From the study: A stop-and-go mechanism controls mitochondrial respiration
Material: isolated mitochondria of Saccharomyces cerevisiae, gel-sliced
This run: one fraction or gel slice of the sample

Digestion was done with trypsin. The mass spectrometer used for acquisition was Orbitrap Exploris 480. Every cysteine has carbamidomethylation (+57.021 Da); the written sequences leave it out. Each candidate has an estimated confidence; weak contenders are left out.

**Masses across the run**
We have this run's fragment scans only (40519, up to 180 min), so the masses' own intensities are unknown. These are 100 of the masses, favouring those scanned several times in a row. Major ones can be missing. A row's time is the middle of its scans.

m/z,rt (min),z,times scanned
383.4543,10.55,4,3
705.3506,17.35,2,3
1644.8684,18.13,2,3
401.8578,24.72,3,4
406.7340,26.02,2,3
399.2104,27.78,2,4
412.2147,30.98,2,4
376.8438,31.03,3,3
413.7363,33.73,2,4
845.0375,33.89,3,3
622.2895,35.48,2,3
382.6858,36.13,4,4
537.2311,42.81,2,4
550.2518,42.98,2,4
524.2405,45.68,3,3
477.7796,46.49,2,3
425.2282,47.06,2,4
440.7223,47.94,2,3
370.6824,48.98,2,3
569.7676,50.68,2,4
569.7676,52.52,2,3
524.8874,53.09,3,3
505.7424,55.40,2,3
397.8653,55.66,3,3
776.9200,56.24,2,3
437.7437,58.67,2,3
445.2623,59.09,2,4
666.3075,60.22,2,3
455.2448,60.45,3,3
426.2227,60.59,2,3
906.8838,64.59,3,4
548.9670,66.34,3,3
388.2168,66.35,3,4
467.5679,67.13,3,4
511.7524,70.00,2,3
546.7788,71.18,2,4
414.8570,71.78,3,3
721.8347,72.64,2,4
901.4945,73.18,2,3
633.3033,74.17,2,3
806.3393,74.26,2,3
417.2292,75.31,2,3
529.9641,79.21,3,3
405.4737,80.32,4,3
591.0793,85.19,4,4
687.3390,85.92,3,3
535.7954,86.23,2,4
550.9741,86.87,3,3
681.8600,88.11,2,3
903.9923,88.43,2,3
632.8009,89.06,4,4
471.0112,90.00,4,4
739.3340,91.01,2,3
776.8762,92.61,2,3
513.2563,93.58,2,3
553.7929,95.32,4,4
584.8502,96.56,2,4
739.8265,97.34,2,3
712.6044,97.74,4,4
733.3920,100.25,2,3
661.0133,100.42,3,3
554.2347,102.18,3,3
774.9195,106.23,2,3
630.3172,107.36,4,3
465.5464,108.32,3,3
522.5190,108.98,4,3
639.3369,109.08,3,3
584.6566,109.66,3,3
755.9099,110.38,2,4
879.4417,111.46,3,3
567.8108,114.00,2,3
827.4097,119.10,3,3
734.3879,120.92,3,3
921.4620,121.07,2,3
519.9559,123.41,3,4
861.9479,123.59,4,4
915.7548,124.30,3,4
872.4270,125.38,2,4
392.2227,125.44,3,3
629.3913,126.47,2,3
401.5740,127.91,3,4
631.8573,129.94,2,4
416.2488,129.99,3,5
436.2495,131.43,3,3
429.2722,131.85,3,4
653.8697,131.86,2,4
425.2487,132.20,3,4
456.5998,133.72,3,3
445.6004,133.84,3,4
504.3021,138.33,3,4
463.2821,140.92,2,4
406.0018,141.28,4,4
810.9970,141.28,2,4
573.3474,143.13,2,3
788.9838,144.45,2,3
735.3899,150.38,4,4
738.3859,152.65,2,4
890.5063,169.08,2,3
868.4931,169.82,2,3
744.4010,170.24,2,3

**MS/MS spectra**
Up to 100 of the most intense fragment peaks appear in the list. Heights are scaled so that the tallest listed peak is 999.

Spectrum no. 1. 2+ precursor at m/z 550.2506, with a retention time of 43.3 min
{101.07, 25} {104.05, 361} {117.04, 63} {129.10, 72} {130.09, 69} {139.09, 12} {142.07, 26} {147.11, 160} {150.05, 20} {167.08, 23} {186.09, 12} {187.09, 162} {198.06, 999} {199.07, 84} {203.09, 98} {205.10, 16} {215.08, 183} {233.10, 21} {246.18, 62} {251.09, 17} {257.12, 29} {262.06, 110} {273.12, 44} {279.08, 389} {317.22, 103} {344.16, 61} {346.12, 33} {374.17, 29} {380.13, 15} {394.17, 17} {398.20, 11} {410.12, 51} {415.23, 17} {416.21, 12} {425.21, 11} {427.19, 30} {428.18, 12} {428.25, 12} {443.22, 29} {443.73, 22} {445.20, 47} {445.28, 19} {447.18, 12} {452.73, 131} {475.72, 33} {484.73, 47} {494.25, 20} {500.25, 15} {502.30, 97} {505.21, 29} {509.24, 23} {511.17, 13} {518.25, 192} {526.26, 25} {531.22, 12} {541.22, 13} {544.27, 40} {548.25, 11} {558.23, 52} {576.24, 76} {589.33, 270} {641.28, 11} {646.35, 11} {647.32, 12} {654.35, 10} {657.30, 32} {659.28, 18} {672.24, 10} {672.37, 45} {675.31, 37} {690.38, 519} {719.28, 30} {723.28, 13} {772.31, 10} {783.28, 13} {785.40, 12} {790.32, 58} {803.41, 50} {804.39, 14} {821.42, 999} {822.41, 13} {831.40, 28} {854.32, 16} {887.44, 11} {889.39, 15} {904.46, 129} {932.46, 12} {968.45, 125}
Best candidate: MM(+15.99)MTSGQAVK
Match confidence: 99%
Peak assignments:
imm. Q	101.07
imm. M	104.05
y1-18	129.10
y1-17	130.09
y1	147.11
int. GQ	186.09
int. MT-28	205.10
b2-64	215.08
int. MT	233.10
y2	246.18
a2	251.09
int. GQA	257.12
int. SGQ	273.12
b2	279.08
y3	317.22
int. SGQA	344.16
b3-64	346.12
int. TSGQ	374.17
int. M(+15.99)MT	380.13
b3	410.12
y4-17	428.25
y4	445.28
y9-64^2	452.73
y9-18^2	475.72
y9^2	484.73
y5	502.30
b4	511.17
precursor-64^2	518.25
y6	589.33
y7-18	672.37
y7	690.38
b7-64	719.28
b7	783.28
b8-64	790.32
y8-18	803.41
y8-17	804.39
y8	821.42
b8	854.32
b9-64	889.39
y9-64	904.46
y9	968.45

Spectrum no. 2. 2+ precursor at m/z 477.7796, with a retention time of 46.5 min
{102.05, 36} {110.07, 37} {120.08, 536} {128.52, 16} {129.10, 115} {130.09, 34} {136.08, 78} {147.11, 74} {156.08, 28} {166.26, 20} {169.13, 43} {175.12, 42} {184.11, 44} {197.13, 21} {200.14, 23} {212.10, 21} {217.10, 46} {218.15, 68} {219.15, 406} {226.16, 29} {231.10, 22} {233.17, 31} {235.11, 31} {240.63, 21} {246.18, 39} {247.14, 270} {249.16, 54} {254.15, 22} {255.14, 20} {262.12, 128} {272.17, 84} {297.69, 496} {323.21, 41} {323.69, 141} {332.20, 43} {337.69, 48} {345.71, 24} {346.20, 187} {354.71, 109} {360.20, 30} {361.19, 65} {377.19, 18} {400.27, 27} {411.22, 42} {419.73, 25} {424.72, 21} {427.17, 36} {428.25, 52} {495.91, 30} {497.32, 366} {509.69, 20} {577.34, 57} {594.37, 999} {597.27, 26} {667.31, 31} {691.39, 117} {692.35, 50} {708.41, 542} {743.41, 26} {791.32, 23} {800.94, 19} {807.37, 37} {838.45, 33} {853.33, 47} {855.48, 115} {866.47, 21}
Best candidate: VFNPPKPR
Match confidence: 99%
Peak assignments:
imm. F	120.08
y1	175.12
int. NP-28	184.11
int. NP	212.10
a2	219.15
int. PK	226.16
b2	247.14
y4^2	249.16
y2-17	255.14
int. FN	262.12
y2	272.17
y5^2	297.69
int. PPK	323.21
y6-17^2	346.20
y6^2	354.71
b3	361.19
y3	400.27
y7-17^2	419.73
y7^2	428.25
y4	497.32
y5-17	577.34
y5	594.37
y6-17	691.39
y6	708.41
y7-17	838.45
y7	855.48

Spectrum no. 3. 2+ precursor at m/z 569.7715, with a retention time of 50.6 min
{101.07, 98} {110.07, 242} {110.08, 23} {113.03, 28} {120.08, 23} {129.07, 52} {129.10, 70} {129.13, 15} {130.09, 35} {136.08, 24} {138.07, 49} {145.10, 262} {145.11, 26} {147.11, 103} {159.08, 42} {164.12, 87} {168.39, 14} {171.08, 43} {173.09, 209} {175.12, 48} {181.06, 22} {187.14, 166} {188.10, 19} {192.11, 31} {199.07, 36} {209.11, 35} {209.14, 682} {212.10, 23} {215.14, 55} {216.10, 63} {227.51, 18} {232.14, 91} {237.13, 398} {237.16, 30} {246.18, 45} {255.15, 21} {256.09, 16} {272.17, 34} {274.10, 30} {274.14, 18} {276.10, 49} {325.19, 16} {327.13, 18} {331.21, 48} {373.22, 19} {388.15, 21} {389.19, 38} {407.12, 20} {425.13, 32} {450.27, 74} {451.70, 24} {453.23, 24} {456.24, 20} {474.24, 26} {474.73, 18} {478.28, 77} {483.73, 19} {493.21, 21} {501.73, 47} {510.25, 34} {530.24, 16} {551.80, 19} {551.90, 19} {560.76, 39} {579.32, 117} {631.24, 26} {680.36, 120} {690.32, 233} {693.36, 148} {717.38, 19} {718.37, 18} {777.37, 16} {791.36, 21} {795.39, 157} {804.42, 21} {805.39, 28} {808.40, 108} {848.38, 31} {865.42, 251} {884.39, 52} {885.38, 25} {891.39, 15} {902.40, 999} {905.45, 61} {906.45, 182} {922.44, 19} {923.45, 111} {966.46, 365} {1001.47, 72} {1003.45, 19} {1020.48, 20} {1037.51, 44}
Best candidate: TNQDTEGFVK
Match confidence: 99%
Peak assignments:
imm. Q	101.07
imm. F	120.08
y1-18	129.10
y1-17	130.09
y1	147.11
a2	188.10
b2-17	199.07
b2	216.10
y2	246.18
b3-17	327.13
y7-18^2	389.19
y4	450.27
y8-18^2	453.23
y9-18^2	510.25
precursor-18^2	560.76
y5	579.32
y6	680.36
y7-18	777.37
y7	795.39
y8-18	905.45
y8	923.45
y9-17	1020.48
y9	1037.51

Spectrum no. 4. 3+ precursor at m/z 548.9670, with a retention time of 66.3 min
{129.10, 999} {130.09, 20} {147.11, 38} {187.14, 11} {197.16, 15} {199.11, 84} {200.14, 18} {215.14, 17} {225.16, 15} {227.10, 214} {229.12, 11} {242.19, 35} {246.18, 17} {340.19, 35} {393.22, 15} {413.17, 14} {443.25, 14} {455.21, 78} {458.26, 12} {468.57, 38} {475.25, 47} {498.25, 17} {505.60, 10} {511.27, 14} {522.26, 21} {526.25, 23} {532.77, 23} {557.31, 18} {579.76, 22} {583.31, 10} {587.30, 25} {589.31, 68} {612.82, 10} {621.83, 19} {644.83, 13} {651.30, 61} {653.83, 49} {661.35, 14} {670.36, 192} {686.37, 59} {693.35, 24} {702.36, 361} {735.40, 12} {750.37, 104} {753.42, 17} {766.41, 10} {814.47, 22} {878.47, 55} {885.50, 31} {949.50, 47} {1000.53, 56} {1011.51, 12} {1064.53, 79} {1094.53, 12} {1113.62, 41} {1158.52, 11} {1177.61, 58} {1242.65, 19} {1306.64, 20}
Best candidate: IKPEIDAKVEEM(+15.99)VK
Match confidence: 99%
Peak assignments:
y1-18	129.10
y1-17	130.09
y1	147.11
b2-17	225.16
b2	242.19
y2	246.18
b6-17^2	340.19
y3	393.22
y8-64^2	443.25
int. PEID	455.21
y4-64	458.26
y12^3	468.57
y8^2	475.25
y13^3	511.27
y4	522.26
int. PEIDA	526.25
y9^2	532.77
y10-64^2	557.31
y5-64	587.30
y10^2	589.31
y11-64^2	621.83
y11-18^2	644.83
y5	651.30
y11^2	653.83
y12-64^2	670.36
y6-64	686.37
y12-18^2	693.35
y12^2	702.36
y6	750.37
y13^2	766.41
y7-64	814.47
y7	878.47
y8-64	885.50
y8	949.50
y9-64	1000.53
y9	1064.53
y10-64	1113.62
y10	1177.61
y11-64	1242.65
y11	1306.64

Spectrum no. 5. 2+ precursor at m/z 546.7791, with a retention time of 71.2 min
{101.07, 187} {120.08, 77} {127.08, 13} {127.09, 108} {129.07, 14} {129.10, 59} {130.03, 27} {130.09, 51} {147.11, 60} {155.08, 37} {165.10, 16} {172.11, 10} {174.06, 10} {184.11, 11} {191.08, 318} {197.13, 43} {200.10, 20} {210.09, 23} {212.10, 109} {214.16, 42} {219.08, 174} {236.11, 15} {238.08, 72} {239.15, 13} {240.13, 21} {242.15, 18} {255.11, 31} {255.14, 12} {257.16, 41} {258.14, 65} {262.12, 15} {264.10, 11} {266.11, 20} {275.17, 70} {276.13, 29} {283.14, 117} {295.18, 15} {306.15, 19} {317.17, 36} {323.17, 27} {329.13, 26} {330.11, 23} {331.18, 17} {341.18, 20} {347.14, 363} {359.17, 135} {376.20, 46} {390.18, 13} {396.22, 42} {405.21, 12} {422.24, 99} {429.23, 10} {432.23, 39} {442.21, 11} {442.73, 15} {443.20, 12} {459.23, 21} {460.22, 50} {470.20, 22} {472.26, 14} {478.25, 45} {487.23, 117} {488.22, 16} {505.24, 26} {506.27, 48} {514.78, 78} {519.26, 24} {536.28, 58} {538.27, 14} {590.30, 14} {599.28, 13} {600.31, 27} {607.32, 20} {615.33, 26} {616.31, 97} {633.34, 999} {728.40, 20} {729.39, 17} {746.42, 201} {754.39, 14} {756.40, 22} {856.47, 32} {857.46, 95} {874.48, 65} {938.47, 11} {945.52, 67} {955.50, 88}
Best candidate: M(+15.99)AQIPNFQK
Match confidence: 99%
Peak assignments:
imm. Q	101.07
imm. F	120.08
y1-18	129.10
y1-17	130.09
y1	147.11
b2-64	155.08
int. AQ-28	172.11
int. PN-28	184.11
a2	191.08
int. AQ	200.10
int. PN	212.10
int. QI-28	214.16
b2	219.08
int. QI	242.15
y2-18	257.16
y2-17	258.14
int. NF	262.12
y2	275.17
int. FQ	276.13
b3-64	283.14
y5^2	317.17
b3-18	329.13
b3-17	330.11
b3	347.14
int. PNF	359.17
int. NFQ	390.18
b4-64	396.22
y3-17	405.21
y3	422.24
y7-17^2	429.23
a4	432.23
b4-18	442.21
b4-17	443.20
b4	460.22
int. IPNF	472.26
int. PNFQ	487.23
precursor-64^2	514.78
y4-17	519.26
y4	536.28
precursor-17^2	538.27
b6-64	607.32
y5-17	616.31
y5	633.34
y6-17	729.39
y6	746.42
b7-64	754.39
y7-17	857.46
y7	874.48
y8	945.52

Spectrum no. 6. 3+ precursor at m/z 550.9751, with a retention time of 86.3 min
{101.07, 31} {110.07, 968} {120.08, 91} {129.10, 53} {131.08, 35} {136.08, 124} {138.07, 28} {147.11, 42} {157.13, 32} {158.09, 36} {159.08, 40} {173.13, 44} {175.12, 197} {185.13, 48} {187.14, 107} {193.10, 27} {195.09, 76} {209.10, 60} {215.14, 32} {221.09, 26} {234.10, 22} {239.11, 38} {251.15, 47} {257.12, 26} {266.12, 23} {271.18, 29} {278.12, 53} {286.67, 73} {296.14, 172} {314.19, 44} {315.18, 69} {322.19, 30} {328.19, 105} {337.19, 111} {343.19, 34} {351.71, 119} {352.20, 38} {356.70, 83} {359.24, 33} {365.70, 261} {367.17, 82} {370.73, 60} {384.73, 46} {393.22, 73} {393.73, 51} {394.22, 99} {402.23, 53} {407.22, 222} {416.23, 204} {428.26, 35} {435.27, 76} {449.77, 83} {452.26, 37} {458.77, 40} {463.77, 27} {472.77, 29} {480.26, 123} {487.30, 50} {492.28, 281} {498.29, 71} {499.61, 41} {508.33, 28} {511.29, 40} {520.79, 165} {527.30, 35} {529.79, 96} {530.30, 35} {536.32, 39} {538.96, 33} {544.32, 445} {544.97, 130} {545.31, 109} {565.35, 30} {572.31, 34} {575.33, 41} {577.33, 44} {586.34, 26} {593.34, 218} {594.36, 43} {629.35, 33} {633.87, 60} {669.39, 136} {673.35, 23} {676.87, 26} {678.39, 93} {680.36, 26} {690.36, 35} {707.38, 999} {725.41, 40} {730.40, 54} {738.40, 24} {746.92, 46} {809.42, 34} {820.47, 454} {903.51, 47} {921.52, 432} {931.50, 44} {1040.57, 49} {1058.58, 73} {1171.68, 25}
Best candidate: TGHALLHTLYGQALR
Match confidence: 99%
Peak assignments:
imm. Q	101.07
imm. H	110.07
a2	131.08
imm. Y	136.08
int. AL-28	157.13
y1-17	158.09
b2	159.08
y1	175.12
int. AL	185.13
int. TL-28	187.14
int. YG-28	193.10
int. GH	195.09
int. HA	209.10
int. TL	215.14
int. YG	221.09
int. HT	239.11
int. LH	251.15
int. GQA	257.12
int. GHA	266.12
y2-17	271.18
b3-18	278.12
b3	296.14
int. HAL	322.19
b7-18^2	356.70
y3	359.24
b7^2	365.70
b4	367.17
y7-17^2	402.23
b8-18^2	407.22
b8^2	416.23
int. HALL	435.27
a5	452.26
b9-18^2	463.77
b9^2	472.77
b5	480.26
y4	487.30
y13^3	498.29
y9-18^2	520.79
y9^2	529.79
y5	544.32
precursor-18^3	544.97
a6	565.35
b6-18	575.33
y10-18^2	577.33
b6	593.34
y11-18^2	633.87
y12-18^2	669.39
b13-18^2	673.35
y12^2	678.39
y6-17	690.36
y6	707.38
b7	730.40
y13^2	746.92
y7	820.47
y8-18	903.51
y8	921.52
y9-18	1040.57
y9	1058.58

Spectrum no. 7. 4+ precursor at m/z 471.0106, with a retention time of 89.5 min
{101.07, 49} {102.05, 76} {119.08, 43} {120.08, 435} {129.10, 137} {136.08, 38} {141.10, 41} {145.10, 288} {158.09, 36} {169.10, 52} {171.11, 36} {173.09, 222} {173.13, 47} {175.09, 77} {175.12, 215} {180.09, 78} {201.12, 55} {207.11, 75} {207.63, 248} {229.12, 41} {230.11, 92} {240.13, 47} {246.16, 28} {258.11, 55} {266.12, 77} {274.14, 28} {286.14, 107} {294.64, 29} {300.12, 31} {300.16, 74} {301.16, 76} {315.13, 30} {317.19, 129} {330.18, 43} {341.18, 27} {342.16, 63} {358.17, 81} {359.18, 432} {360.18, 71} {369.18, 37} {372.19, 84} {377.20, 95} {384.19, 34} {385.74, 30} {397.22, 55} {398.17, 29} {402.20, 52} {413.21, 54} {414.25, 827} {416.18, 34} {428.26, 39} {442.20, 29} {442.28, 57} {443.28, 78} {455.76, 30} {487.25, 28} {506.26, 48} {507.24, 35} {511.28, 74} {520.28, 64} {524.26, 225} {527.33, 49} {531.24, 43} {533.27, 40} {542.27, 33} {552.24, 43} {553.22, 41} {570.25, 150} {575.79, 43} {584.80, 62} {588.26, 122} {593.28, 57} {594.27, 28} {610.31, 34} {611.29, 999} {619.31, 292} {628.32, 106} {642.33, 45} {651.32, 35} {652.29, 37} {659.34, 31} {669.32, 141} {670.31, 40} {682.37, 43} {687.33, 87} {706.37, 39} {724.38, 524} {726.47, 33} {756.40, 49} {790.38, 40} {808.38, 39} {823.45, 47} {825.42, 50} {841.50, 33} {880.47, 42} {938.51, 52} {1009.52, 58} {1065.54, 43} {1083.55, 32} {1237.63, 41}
Best candidate: TAFKPHE(+14.02)LTESVLPAAR
Match confidence: 90%
Peak assignments:
imm. E	102.05
imm. F	120.08
a2	145.10
y1-17	158.09
b2	173.09
y1	175.12
y4^2	207.63
int. PAA	240.13
y2	246.16
y3	317.19
y4-17	397.22
b7^2	413.21
y4	414.25
b9-18^2	511.28
b9^2	520.28
y5	527.33
b10-18^2	575.79
b10^2	584.80
b11-18^2	619.31
b11^2	628.32
b6	682.37
b7	825.42
b8	938.51
b11-18	1237.63

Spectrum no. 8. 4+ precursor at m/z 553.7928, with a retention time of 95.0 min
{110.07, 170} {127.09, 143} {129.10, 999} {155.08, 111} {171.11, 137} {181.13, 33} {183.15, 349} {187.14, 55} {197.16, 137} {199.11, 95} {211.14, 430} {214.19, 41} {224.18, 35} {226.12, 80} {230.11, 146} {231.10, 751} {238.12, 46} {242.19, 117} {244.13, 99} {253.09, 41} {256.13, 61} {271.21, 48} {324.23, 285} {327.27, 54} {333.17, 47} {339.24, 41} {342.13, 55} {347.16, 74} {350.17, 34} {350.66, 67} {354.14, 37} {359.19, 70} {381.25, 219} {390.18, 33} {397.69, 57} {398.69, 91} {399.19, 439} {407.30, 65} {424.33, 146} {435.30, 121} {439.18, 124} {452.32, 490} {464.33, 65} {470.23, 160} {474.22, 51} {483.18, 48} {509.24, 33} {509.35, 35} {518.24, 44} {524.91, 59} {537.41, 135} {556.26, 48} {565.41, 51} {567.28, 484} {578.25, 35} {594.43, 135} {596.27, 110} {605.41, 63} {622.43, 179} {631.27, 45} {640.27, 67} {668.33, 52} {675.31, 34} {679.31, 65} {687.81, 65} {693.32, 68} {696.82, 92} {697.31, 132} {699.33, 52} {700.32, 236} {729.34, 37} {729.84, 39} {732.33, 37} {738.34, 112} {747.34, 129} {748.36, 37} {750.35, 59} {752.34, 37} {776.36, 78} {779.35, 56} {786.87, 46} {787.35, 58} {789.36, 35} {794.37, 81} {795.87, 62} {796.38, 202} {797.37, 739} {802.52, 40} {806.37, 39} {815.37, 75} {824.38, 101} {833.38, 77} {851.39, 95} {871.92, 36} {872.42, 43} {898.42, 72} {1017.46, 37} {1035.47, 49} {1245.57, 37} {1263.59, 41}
Best candidate: KIPLLGPTLEDHTPPEDKPN(+0.98)
Match confidence: 99%
Peak assignments:
imm. H	110.07
int. GP-28	127.09
int. GP	155.08
int. LG	171.11
int. IP-28	183.15
int. PT	199.11
int. IP	211.14
a2	214.19
b2-18	224.18
y2	231.10
int. GPT-18	238.12
b2	242.19
int. DK	244.13
int. DH	253.09
int. GPT	256.13
int. IPL	324.23
b3	339.24
y6^2	350.66
int. DHT	354.14
y3	359.19
int. PLLG	381.25
y7-18^2	390.18
y7^2	399.19
a4	424.33
b4-17	435.30
int. PPED	439.18
b4	452.32
int. PEDK	470.23
y4	474.22
int. EDHT	483.18
y9-18^2	509.24
y9^2	518.24
a5	537.41
int. PTLED	556.26
b5	565.41
int. PPEDK	567.28
a6	594.43
b6-17	605.41
b6	622.43
y11-18^2	631.27
y11^2	640.27
y12-18^2	687.81
int. PTLEDH	693.32
y12^2	696.82
y12^2+i	697.31
y6	700.32
y13-18^2	738.34
y13^2	747.34
y7-18	779.35
y14-18^2	786.87
y14-17^2	787.35
y14^2	795.87
y7	797.37
b8-18	802.52
y15-18^2	815.37
y15^2	824.38
y16-18^2	871.92
y16-17^2	872.42
y8	898.42
y9-18	1017.46
y9	1035.47

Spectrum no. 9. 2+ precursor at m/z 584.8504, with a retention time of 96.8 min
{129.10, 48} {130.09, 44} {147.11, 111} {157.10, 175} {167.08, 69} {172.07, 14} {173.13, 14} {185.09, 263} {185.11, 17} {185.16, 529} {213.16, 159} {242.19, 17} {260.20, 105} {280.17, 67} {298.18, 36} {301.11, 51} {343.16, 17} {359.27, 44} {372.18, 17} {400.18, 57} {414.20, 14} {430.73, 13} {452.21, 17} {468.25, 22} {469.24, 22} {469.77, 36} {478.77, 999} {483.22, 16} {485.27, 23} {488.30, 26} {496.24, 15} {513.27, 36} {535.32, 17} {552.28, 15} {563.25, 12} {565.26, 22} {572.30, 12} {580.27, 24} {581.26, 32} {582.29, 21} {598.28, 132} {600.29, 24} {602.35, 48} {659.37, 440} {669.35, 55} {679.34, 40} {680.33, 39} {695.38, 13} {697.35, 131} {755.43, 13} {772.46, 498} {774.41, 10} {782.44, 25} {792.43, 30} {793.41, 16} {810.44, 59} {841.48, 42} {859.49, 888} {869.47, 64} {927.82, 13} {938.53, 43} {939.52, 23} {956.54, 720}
Best candidate: VLPSIGNEVLK
Match confidence: 99%
Peak assignments:
y1-18	129.10
y1-17	130.09
y1	147.11
int. PS-28	157.10
int. PS-18	167.08
int. GN	172.07
int. PS	185.09
a2	185.16
b2	213.16
y2-18	242.19
y2	260.20
int. LPS-18	280.17
int. LPS	298.18
int. GNE	301.11
int. NEV	343.16
y3	359.27
int. GNEV	400.18
int. IGNE	414.20
int. PSIGN	469.24
y9-18^2	469.77
y9^2	478.77
y4	488.30
int. PSIGNE	598.28
y5	602.35
y6	659.37
y7-17	755.43
y7	772.46
a8	782.44
b8-18	792.43
b8-17	793.41
b8	810.44
y8-18	841.48
y8	859.49
y9-18	938.53
y9-17	939.52
y9	956.54

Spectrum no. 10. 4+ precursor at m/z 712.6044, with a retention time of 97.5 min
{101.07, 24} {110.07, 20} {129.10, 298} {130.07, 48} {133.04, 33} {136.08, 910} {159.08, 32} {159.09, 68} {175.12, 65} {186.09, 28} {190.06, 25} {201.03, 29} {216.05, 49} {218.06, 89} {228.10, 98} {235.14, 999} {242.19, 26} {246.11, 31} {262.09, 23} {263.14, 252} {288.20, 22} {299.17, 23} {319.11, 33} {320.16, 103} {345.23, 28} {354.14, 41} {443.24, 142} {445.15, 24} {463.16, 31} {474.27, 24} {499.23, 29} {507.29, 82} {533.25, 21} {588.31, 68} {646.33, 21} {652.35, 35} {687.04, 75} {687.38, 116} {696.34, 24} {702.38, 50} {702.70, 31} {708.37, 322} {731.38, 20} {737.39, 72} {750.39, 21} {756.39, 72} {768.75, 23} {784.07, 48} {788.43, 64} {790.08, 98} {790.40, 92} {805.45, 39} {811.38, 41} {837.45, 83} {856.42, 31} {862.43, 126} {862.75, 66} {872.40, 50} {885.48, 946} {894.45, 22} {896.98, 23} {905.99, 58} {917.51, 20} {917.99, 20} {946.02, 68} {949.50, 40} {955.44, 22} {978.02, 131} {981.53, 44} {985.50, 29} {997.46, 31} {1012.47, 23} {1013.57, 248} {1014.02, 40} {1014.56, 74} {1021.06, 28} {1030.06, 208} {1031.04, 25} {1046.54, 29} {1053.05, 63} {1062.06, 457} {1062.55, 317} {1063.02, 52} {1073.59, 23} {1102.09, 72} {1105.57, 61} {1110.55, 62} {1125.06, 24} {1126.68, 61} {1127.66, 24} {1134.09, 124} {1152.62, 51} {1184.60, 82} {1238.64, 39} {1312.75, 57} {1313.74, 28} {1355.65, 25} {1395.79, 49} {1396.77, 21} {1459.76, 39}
Best candidate: YVGCTGSPAGSHTIM(+15.99)WLKPTVNEVAR
Match confidence: 99%
Peak assignments:
imm. H	110.07
imm. C(cam)	133.04
imm. Y	136.08
int. TG	159.08
imm. W	159.09
y1	175.12
int. GC-28	190.06
int. GC	218.06
int. TGS-18	228.10
a2	235.14
int. LK	242.19
int. TGS	246.11
int. CT	262.09
b2	263.14
int. GCT	319.11
b3	320.16
y3	345.23
y8^2	443.24
y4	474.27
int. HTIM(+15.99)	499.23
y9^2	507.29
y5	588.31
y17^3	652.35
y6	687.38
y19^3	708.37
y20^3	737.39
y21^3	756.39
y7	788.43
y22^3	790.08
y14-64^2	805.45
y14^2	837.45
y24^3	862.43
y8	885.48
y15-18^2	896.98
y15^2	905.99
y16-64^2	917.51
y17-64^2	946.02
y16^2	949.50
y17^2	978.02
y9	1013.57
y19-64^2	1030.06
y19-18^2	1053.05
y19^2	1062.06
y21-64^2	1102.09
y20^2	1105.57
y21^2	1134.09
y22^2	1184.60
y11	1312.75
y12	1459.76

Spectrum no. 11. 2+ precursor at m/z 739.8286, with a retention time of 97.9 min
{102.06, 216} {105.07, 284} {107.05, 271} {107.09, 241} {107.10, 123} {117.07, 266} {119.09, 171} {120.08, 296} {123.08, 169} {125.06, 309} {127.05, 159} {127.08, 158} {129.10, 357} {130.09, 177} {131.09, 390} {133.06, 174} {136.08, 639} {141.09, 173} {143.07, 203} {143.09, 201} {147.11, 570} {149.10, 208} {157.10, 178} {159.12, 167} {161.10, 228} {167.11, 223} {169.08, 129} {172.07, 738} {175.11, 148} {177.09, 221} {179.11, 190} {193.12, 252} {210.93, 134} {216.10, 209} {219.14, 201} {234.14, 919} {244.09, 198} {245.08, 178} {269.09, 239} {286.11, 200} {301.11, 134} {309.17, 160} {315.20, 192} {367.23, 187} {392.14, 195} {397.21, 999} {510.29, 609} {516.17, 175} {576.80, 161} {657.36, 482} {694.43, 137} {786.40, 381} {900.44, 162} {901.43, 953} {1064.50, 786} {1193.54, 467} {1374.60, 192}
Best candidate: NGNEYN(+0.98)EFLYSK
Match confidence: 98%
Peak assignments:
imm. E	102.06
imm. F	120.08
y1-18	129.10
y1-17	130.09
imm. Y	136.08
y1	147.11
b2	172.07
int. NE-28	216.10
y2	234.14
int. NE	244.09
int. N(+0.98)E	245.08
b3-17	269.09
b3	286.11
int. GNE	301.11
int. N(+0.98)EF	392.14
y3	397.21
y4	510.29
y5	657.36
y6	786.40
y7	901.43
y8	1064.50
y9	1193.54

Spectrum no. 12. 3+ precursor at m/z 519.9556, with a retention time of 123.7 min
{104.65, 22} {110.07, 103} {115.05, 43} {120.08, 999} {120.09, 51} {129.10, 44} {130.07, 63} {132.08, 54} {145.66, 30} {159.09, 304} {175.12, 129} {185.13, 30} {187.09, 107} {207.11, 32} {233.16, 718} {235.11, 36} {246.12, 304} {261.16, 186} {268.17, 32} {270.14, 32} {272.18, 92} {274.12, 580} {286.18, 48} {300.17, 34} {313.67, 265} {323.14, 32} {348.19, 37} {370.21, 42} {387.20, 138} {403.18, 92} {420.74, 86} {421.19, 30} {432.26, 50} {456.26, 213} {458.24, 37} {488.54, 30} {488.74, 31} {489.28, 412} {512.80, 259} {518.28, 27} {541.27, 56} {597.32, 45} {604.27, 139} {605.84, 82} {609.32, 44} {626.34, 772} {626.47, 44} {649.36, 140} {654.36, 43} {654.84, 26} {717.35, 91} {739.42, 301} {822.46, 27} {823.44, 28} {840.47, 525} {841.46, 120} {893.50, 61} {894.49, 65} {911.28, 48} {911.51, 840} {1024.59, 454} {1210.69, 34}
Best candidate: IFSWLATIHGGSIR
Match confidence: 99%
Peak assignments:
imm. H	110.07
int. GG	115.05
imm. F	120.08
imm. W	159.09
y1	175.12
int. LA	185.13
int. FS-28	207.11
a2	233.16
int. FS	235.11
int. SW-28	246.12
b2	261.16
int. LAT-18	268.17
int. WL-28	272.18
int. SW	274.12
int. LAT	286.18
int. WL	300.17
y6^2	313.67
b3	348.19
y7^2	370.21
int. SWL	387.20
int. FSW-18	403.18
y8^2	420.74
int. FSW	421.19
y4	432.26
y9^2	456.26
int. SWLA	458.24
y5	489.28
y10^2	512.80
y11-17^2	597.32
y11^2	605.84
y6	626.34
y12^2	649.36
y7	739.42
y8-18	822.46
y8-17	823.44
y8	840.47
y9-18	893.50
y9	911.51
y10	1024.59

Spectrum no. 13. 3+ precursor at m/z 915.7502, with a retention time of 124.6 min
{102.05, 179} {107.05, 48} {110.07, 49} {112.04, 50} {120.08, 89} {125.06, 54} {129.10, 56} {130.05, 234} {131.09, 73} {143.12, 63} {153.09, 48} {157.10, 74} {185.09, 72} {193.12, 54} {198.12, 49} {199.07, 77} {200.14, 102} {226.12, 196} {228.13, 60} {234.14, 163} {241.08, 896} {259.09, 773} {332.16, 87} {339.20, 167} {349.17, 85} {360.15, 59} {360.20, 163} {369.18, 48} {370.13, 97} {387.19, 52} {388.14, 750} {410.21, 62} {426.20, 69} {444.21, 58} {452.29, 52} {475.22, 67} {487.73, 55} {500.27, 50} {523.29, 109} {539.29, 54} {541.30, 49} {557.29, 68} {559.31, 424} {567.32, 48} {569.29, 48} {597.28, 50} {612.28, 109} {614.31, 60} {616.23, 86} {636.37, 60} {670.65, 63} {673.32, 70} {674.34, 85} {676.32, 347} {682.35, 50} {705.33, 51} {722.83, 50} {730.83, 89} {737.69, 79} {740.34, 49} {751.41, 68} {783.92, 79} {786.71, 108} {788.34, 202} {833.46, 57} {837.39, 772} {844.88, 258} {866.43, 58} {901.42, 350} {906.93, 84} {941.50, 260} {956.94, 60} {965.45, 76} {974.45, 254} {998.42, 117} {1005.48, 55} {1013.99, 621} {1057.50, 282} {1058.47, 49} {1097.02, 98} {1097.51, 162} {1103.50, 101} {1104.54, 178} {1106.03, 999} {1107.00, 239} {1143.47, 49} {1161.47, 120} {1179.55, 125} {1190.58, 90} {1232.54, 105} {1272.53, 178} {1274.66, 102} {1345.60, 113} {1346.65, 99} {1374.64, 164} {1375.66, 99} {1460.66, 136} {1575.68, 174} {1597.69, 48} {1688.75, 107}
Best candidate: (+42.01)-SEEFPSPQLIDDLEEHPQHDNAR
Match confidence: 99%
Peak assignments:
a1	102.05
imm. H	110.07
imm. F	120.08
b1	130.05
int. PS-28	157.10
int. PS	185.09
int. PQ-28	198.12
int. PQ	226.12
b2-18	241.08
b2	259.09
int. FPS	332.16
int. PQL	339.20
y3	360.20
b3-18	370.13
b3	388.14
int. PSPQ	410.21
int. PQLI	452.29
y4	475.22
y8^2	487.73
int. PSPQL	523.29
int. PQLID	567.32
y5	612.28
int. PSPQLI	636.37
y11^2	673.32
y12^2	730.83
y6	740.34
y20^3	786.71
y13^2	788.34
y7	837.39
y14^2	844.88
y15^2	901.42
y16-17^2	956.94
y16^2	965.45
y8	974.45
y17-17^2	1005.48
y17^2	1013.99
b18-18^2	1058.47
y19-18^2	1097.02
y19-17^2	1097.51
y9	1103.50
y19^2	1106.03
y20^2	1179.55
y10	1232.54
y12	1460.66
y13	1575.68
y14	1688.75

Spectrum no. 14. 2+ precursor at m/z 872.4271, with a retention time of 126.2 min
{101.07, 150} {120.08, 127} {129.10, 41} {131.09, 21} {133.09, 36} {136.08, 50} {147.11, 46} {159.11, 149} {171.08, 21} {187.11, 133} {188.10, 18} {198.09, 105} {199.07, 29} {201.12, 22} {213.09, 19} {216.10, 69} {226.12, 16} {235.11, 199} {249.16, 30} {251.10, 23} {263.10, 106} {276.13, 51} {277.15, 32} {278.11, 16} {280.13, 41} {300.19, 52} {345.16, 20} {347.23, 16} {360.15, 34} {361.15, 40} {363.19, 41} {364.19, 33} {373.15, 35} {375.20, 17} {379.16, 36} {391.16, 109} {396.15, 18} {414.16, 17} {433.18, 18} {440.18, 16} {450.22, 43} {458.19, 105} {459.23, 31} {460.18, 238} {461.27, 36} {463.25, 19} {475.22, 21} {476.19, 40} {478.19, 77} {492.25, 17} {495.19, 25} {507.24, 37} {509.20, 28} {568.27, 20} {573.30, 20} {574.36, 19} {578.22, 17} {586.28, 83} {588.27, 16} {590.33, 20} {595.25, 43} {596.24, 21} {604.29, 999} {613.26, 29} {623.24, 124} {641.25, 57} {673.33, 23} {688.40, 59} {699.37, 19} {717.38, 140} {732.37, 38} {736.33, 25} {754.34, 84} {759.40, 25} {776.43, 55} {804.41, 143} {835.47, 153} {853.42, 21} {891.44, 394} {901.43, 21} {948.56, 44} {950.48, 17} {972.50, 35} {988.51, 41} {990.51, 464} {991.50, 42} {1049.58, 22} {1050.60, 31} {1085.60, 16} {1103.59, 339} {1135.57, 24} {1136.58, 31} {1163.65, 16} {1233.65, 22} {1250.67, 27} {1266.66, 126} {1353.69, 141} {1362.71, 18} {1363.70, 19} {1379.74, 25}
Best candidate: DFQSYIVSSLPGSTDK
Match confidence: 99%
Peak assignments:
imm. Q	101.07
imm. F	120.08
y1-18	129.10
imm. Y	136.08
y1	147.11
int. VS-28	159.11
int. VS	187.11
int. QS-28	188.10
int. QS-18	198.09
int. SL	201.12
int. QS	216.10
a2	235.11
int. YI-28	249.16
int. SY	251.10
b2	263.10
int. FQ	276.13
int. YI	277.15
int. IVS	300.19
int. QSY-18	361.15
y3	363.19
int. SYI	364.19
b3-18	373.15
int. QSY	379.16
b3	391.16
y4	450.22
int. PGSTD	458.19
b4-18	460.18
int. SYIV	463.25
b4	478.19
int. QSYI	492.25
y5	507.24
y6-18	586.28
y6	604.29
a5	613.26
b5-18	623.24
b5	641.25
y7-18	699.37
y7	717.38
y14-18^2	732.37
b6-18	736.33
b6	754.34
y8	804.41
b7	853.42
y9	891.44
y10-18	972.50
y10	990.51
y11	1103.59
y12	1266.66
y13	1353.69

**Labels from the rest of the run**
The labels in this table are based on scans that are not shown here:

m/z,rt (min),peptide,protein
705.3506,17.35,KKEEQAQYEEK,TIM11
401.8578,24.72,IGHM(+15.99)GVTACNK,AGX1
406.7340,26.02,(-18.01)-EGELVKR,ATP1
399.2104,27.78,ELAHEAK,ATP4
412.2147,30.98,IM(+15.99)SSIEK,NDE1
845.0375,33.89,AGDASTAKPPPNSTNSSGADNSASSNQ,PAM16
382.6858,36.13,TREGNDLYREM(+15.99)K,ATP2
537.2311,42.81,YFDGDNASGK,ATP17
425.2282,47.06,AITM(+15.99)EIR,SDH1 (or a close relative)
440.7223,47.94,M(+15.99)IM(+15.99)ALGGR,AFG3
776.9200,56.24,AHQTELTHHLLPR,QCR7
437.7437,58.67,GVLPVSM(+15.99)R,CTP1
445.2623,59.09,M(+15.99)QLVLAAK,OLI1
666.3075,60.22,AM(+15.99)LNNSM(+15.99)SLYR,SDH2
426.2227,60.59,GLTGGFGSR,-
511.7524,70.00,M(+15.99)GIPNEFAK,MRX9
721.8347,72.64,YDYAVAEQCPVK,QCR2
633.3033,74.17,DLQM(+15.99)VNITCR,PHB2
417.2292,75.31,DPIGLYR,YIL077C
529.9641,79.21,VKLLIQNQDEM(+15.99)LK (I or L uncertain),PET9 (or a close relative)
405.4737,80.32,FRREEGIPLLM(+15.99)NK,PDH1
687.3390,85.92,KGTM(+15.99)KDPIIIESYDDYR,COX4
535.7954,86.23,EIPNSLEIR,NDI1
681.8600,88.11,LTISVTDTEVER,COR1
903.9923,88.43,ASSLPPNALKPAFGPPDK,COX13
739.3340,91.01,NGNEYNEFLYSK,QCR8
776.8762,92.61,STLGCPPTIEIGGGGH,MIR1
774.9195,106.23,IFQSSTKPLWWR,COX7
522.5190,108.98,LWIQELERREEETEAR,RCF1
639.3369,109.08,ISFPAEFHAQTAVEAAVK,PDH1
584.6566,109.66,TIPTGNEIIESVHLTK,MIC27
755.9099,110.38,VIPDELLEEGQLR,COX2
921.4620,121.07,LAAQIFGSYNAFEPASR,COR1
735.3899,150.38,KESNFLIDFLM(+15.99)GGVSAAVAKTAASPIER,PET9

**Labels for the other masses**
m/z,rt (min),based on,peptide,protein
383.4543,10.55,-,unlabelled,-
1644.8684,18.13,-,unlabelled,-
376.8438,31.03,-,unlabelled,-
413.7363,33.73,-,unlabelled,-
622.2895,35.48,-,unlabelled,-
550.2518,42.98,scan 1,MM(+15.99)MTSGQAVK,PET9 (or a close relative)
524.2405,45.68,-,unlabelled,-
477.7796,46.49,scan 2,VFNPPKPR,CYT1
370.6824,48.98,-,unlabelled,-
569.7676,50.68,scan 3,TNQDTEGFVK,LPD1
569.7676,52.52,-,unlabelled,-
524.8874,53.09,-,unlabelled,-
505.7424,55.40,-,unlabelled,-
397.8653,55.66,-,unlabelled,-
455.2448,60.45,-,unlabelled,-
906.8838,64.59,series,"probably a PEG-type polymer or detergent, one of a series 44.026 Da apart in neutral mass",-
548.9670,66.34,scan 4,IKPEIDAKVEEM(+15.99)VK,ATP7
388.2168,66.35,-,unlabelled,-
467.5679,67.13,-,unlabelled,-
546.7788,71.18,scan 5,M(+15.99)AQIPNFQK,NDI1
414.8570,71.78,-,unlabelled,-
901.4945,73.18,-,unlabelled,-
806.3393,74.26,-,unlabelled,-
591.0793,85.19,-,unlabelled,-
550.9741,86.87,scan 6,TGHALLHTLYGQALR,SDH1
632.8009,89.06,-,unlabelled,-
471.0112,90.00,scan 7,TAFKPHE(+14.02)LTESVLPAAR,QCR2
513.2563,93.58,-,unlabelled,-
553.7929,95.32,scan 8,KIPLLGPTLEDHTPPEDKPN(+0.98),QCR10
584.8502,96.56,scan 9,VLPSIGNEVLK,PHB1
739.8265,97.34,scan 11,NGNEYN(+0.98)EFLYSK,QCR8
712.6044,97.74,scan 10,YVGCTGSPAGSHTIM(+15.99)WLKPTVNEVAR,COX4
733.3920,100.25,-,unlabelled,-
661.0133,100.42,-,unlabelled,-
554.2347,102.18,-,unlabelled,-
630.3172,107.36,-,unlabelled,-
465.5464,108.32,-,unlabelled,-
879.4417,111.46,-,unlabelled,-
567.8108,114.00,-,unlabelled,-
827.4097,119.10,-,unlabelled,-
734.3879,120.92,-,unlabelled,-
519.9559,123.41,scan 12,IFSWLATIHGGSIR,COX1
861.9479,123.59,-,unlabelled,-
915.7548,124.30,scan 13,(+42.01)-SEEFPSPQLIDDLEEHPQHDNAR,YMC1
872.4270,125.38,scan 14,DFQSYIVSSLPGSTDK,COR1
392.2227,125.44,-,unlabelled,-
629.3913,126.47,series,"probably a PEG-type polymer or detergent, one of a series 44.026 Da apart in neutral mass",-
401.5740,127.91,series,"probably a PEG-type polymer or detergent, one of a series 44.026 Da apart in neutral mass",-
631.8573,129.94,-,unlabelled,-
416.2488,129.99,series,"probably a PEG-type polymer or detergent, one of a series 44.026 Da apart in neutral mass",-
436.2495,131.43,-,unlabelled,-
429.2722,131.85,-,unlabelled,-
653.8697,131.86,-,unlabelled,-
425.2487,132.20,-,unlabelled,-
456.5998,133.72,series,"probably a PEG-type polymer or detergent, one of a series 44.026 Da apart in neutral mass",-
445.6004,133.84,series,"probably a PEG-type polymer or detergent, one of a series 44.026 Da apart in neutral mass",-
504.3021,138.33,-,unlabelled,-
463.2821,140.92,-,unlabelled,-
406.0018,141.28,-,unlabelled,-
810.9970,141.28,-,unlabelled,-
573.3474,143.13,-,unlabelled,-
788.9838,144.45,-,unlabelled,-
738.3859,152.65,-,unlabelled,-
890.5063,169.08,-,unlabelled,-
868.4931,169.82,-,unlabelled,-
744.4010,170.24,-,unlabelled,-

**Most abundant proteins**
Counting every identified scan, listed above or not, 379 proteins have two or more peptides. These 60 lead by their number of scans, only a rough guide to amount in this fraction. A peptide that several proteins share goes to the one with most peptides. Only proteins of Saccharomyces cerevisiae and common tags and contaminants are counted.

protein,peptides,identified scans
"ATP synthase subunit beta, mitochondrial (ATP2, P00830)",138,842
"ATP synthase subunit alpha, mitochondrial (ATP1, P07251)",134,823
"ADP,ATP carrier protein 2 (PET9, P18239)",109,659
"Cytochrome b-c1 complex subunit 2, mitochondrial (QCR2, P07257)",121,614
"Cytochrome b-c1 complex subunit 1, mitochondrial (COR1, P07256)",105,483
"Prohibitin-2 (PHB2, P50085)",64,312
"Cytochrome b-c1 complex subunit Rieske, mitochondrial (RIP1, P08067)",44,290
"Mitochondrial escape protein 2 (YME2, P32843)",98,288
"Prohibitin-1 (PHB1, P40961)",61,273
"Cytochrome c1, heme protein, mitochondrial (CYT1, P07143)",33,272
"Cytochrome b-c1 complex subunit 7, mitochondrial (QCR7, P00128)",39,265
"Mitochondrial inner membrane m-AAA protease component YTA12 (YTA12, P40341)",79,242
"Cytochrome c oxidase subunit 13, mitochondrial (COX13, P32799)",27,211
"Rotenone-insensitive NADH-ubiquinone oxidoreductase, mitochondrial (NDI1, P32340)",54,180
"ATP synthase subunit 5, mitochondrial (ATP5, P09457)",45,176
"ATP synthase subunit d, mitochondrial (ATP7, P30902)",45,173
"Probable 2-methylcitrate dehydratase (PDH1, Q12428)",55,169
"ATP synthase subunit gamma, mitochondrial (ATP3, P38077)",52,169
"Plasma membrane ATPase 1 (PMA1, P05030)",61,152
"Cytochrome c oxidase subunit 5A, mitochondrial (COX5A, P00424)",34,148
"D-lactate dehydrogenase [cytochrome] 1, mitochondrial (DLD1, P32891)",56,141
"Succinate dehydrogenase [ubiquinone] flavoprotein subunit, mitochondrial (SDH1, Q00711)",49,139
"Cytochrome c oxidase subunit 4, mitochondrial (COX4, P04037)",37,137
"ATP synthase subunit 4, mitochondrial (ATP4, P05626)",32,136
"Mitochondrial phosphate carrier protein (MIR1, P23641)",45,129
"Succinate/fumarate mitochondrial transporter (SFC1, P33303)",33,122
"Cytochrome c oxidase subunit 2 (COX2, P00410)",25,119
"External NADH-ubiquinone oxidoreductase 1, mitochondrial (NDE1, P40215)",43,112
"Cytochrome b-c1 complex subunit 10, mitochondrial (QCR10, P37299)",15,108
"Single-stranded DNA-binding protein RIM1, mitochondrial (RIM1, P32445)",27,105
"Cytochrome c oxidase subunit 6, mitochondrial (COX6, P00427)",22,104
"Mitochondrial inner membrane m-AAA protease component YTA10 (AFG3, P39925)",39,102
"Alanine--glyoxylate aminotransferase 1 (AGX1, P43567)",31,88
"Alcohol dehydrogenase 3, mitochondrial (ADH3, P07246)",32,87
"Mitochondrial 2-oxodicarboxylate carrier 1 (ODC1, Q03028)",30,87
"Cytochrome b-c1 complex subunit 8, mitochondrial (QCR8, P08525)",18,82
"Trypsin (P00761, Sus scrofa), a common contaminant",14,81
"Succinate dehydrogenase [ubiquinone] iron-sulfur subunit, mitochondrial (SDH2, P21801)",29,75
"Dihydrolipoyllysine-residue succinyltransferase component of 2-oxoglutarate dehydrogenase complex, mitochondrial (KGD2, P19262)",27,72
"Glycerol-3-phosphate dehydrogenase, mitochondrial (GUT2, P32191)",38,70
"Citrate synthase, mitochondrial (CIT1, P00890)",33,70
"ATP synthase subunit f, mitochondrial (ATP17, Q06405)",20,69
"Mitochondrial 15S rRNA processing factor CCM1 (CCM1, P48237)",48,68
"Aconitate hydratase, mitochondrial (ACO1, P19414)",40,64
"High-affinity hexose transporter HXT6 (HXT6, P39003)",22,64
"Cytochrome c oxidase subunit 1 (COX1, P00401)",19,64
"Keratin, type II cytoskeletal 1 (KRT1, P04264, Homo sapiens), a common contaminant",38,63
"MIOREX complex component 9 (MRX9, Q07349)",32,61
"ATP synthase subunit e, mitochondrial (TIM11, P81449)",17,57
"Cytochrome c oxidase subunit 9, mitochondrial (COX9, P07255)",12,57
"Isocitrate dehydrogenase [NADP], mitochondrial (IDP1, P21954)",33,56
"PUP1 protein homolog (YIL077C, P40508)",25,56
"ATP synthase subunit delta, mitochondrial (ATP16, Q12165)",10,56
"Mitochondrial GTP/GDP carrier protein 1 (GGC1, P38988)",25,55
"Cytochrome c oxidase subunit 12, mitochondrial (COX12, Q01519)",13,55
"Citrate/oxoglutarate carrier protein (YHM2, Q04013)",20,50
"Altered inheritance rate of mitochondria protein 25 (AIM25, P47140)",20,50
"MICOS complex subunit MIC10 (MIC10, Q96VH5)",18,50
"Non-selective voltage-gated ion channel 1 (POR1, P04840)",25,47
"Malate dehydrogenase, mitochondrial (MDH1, P17505)",21,45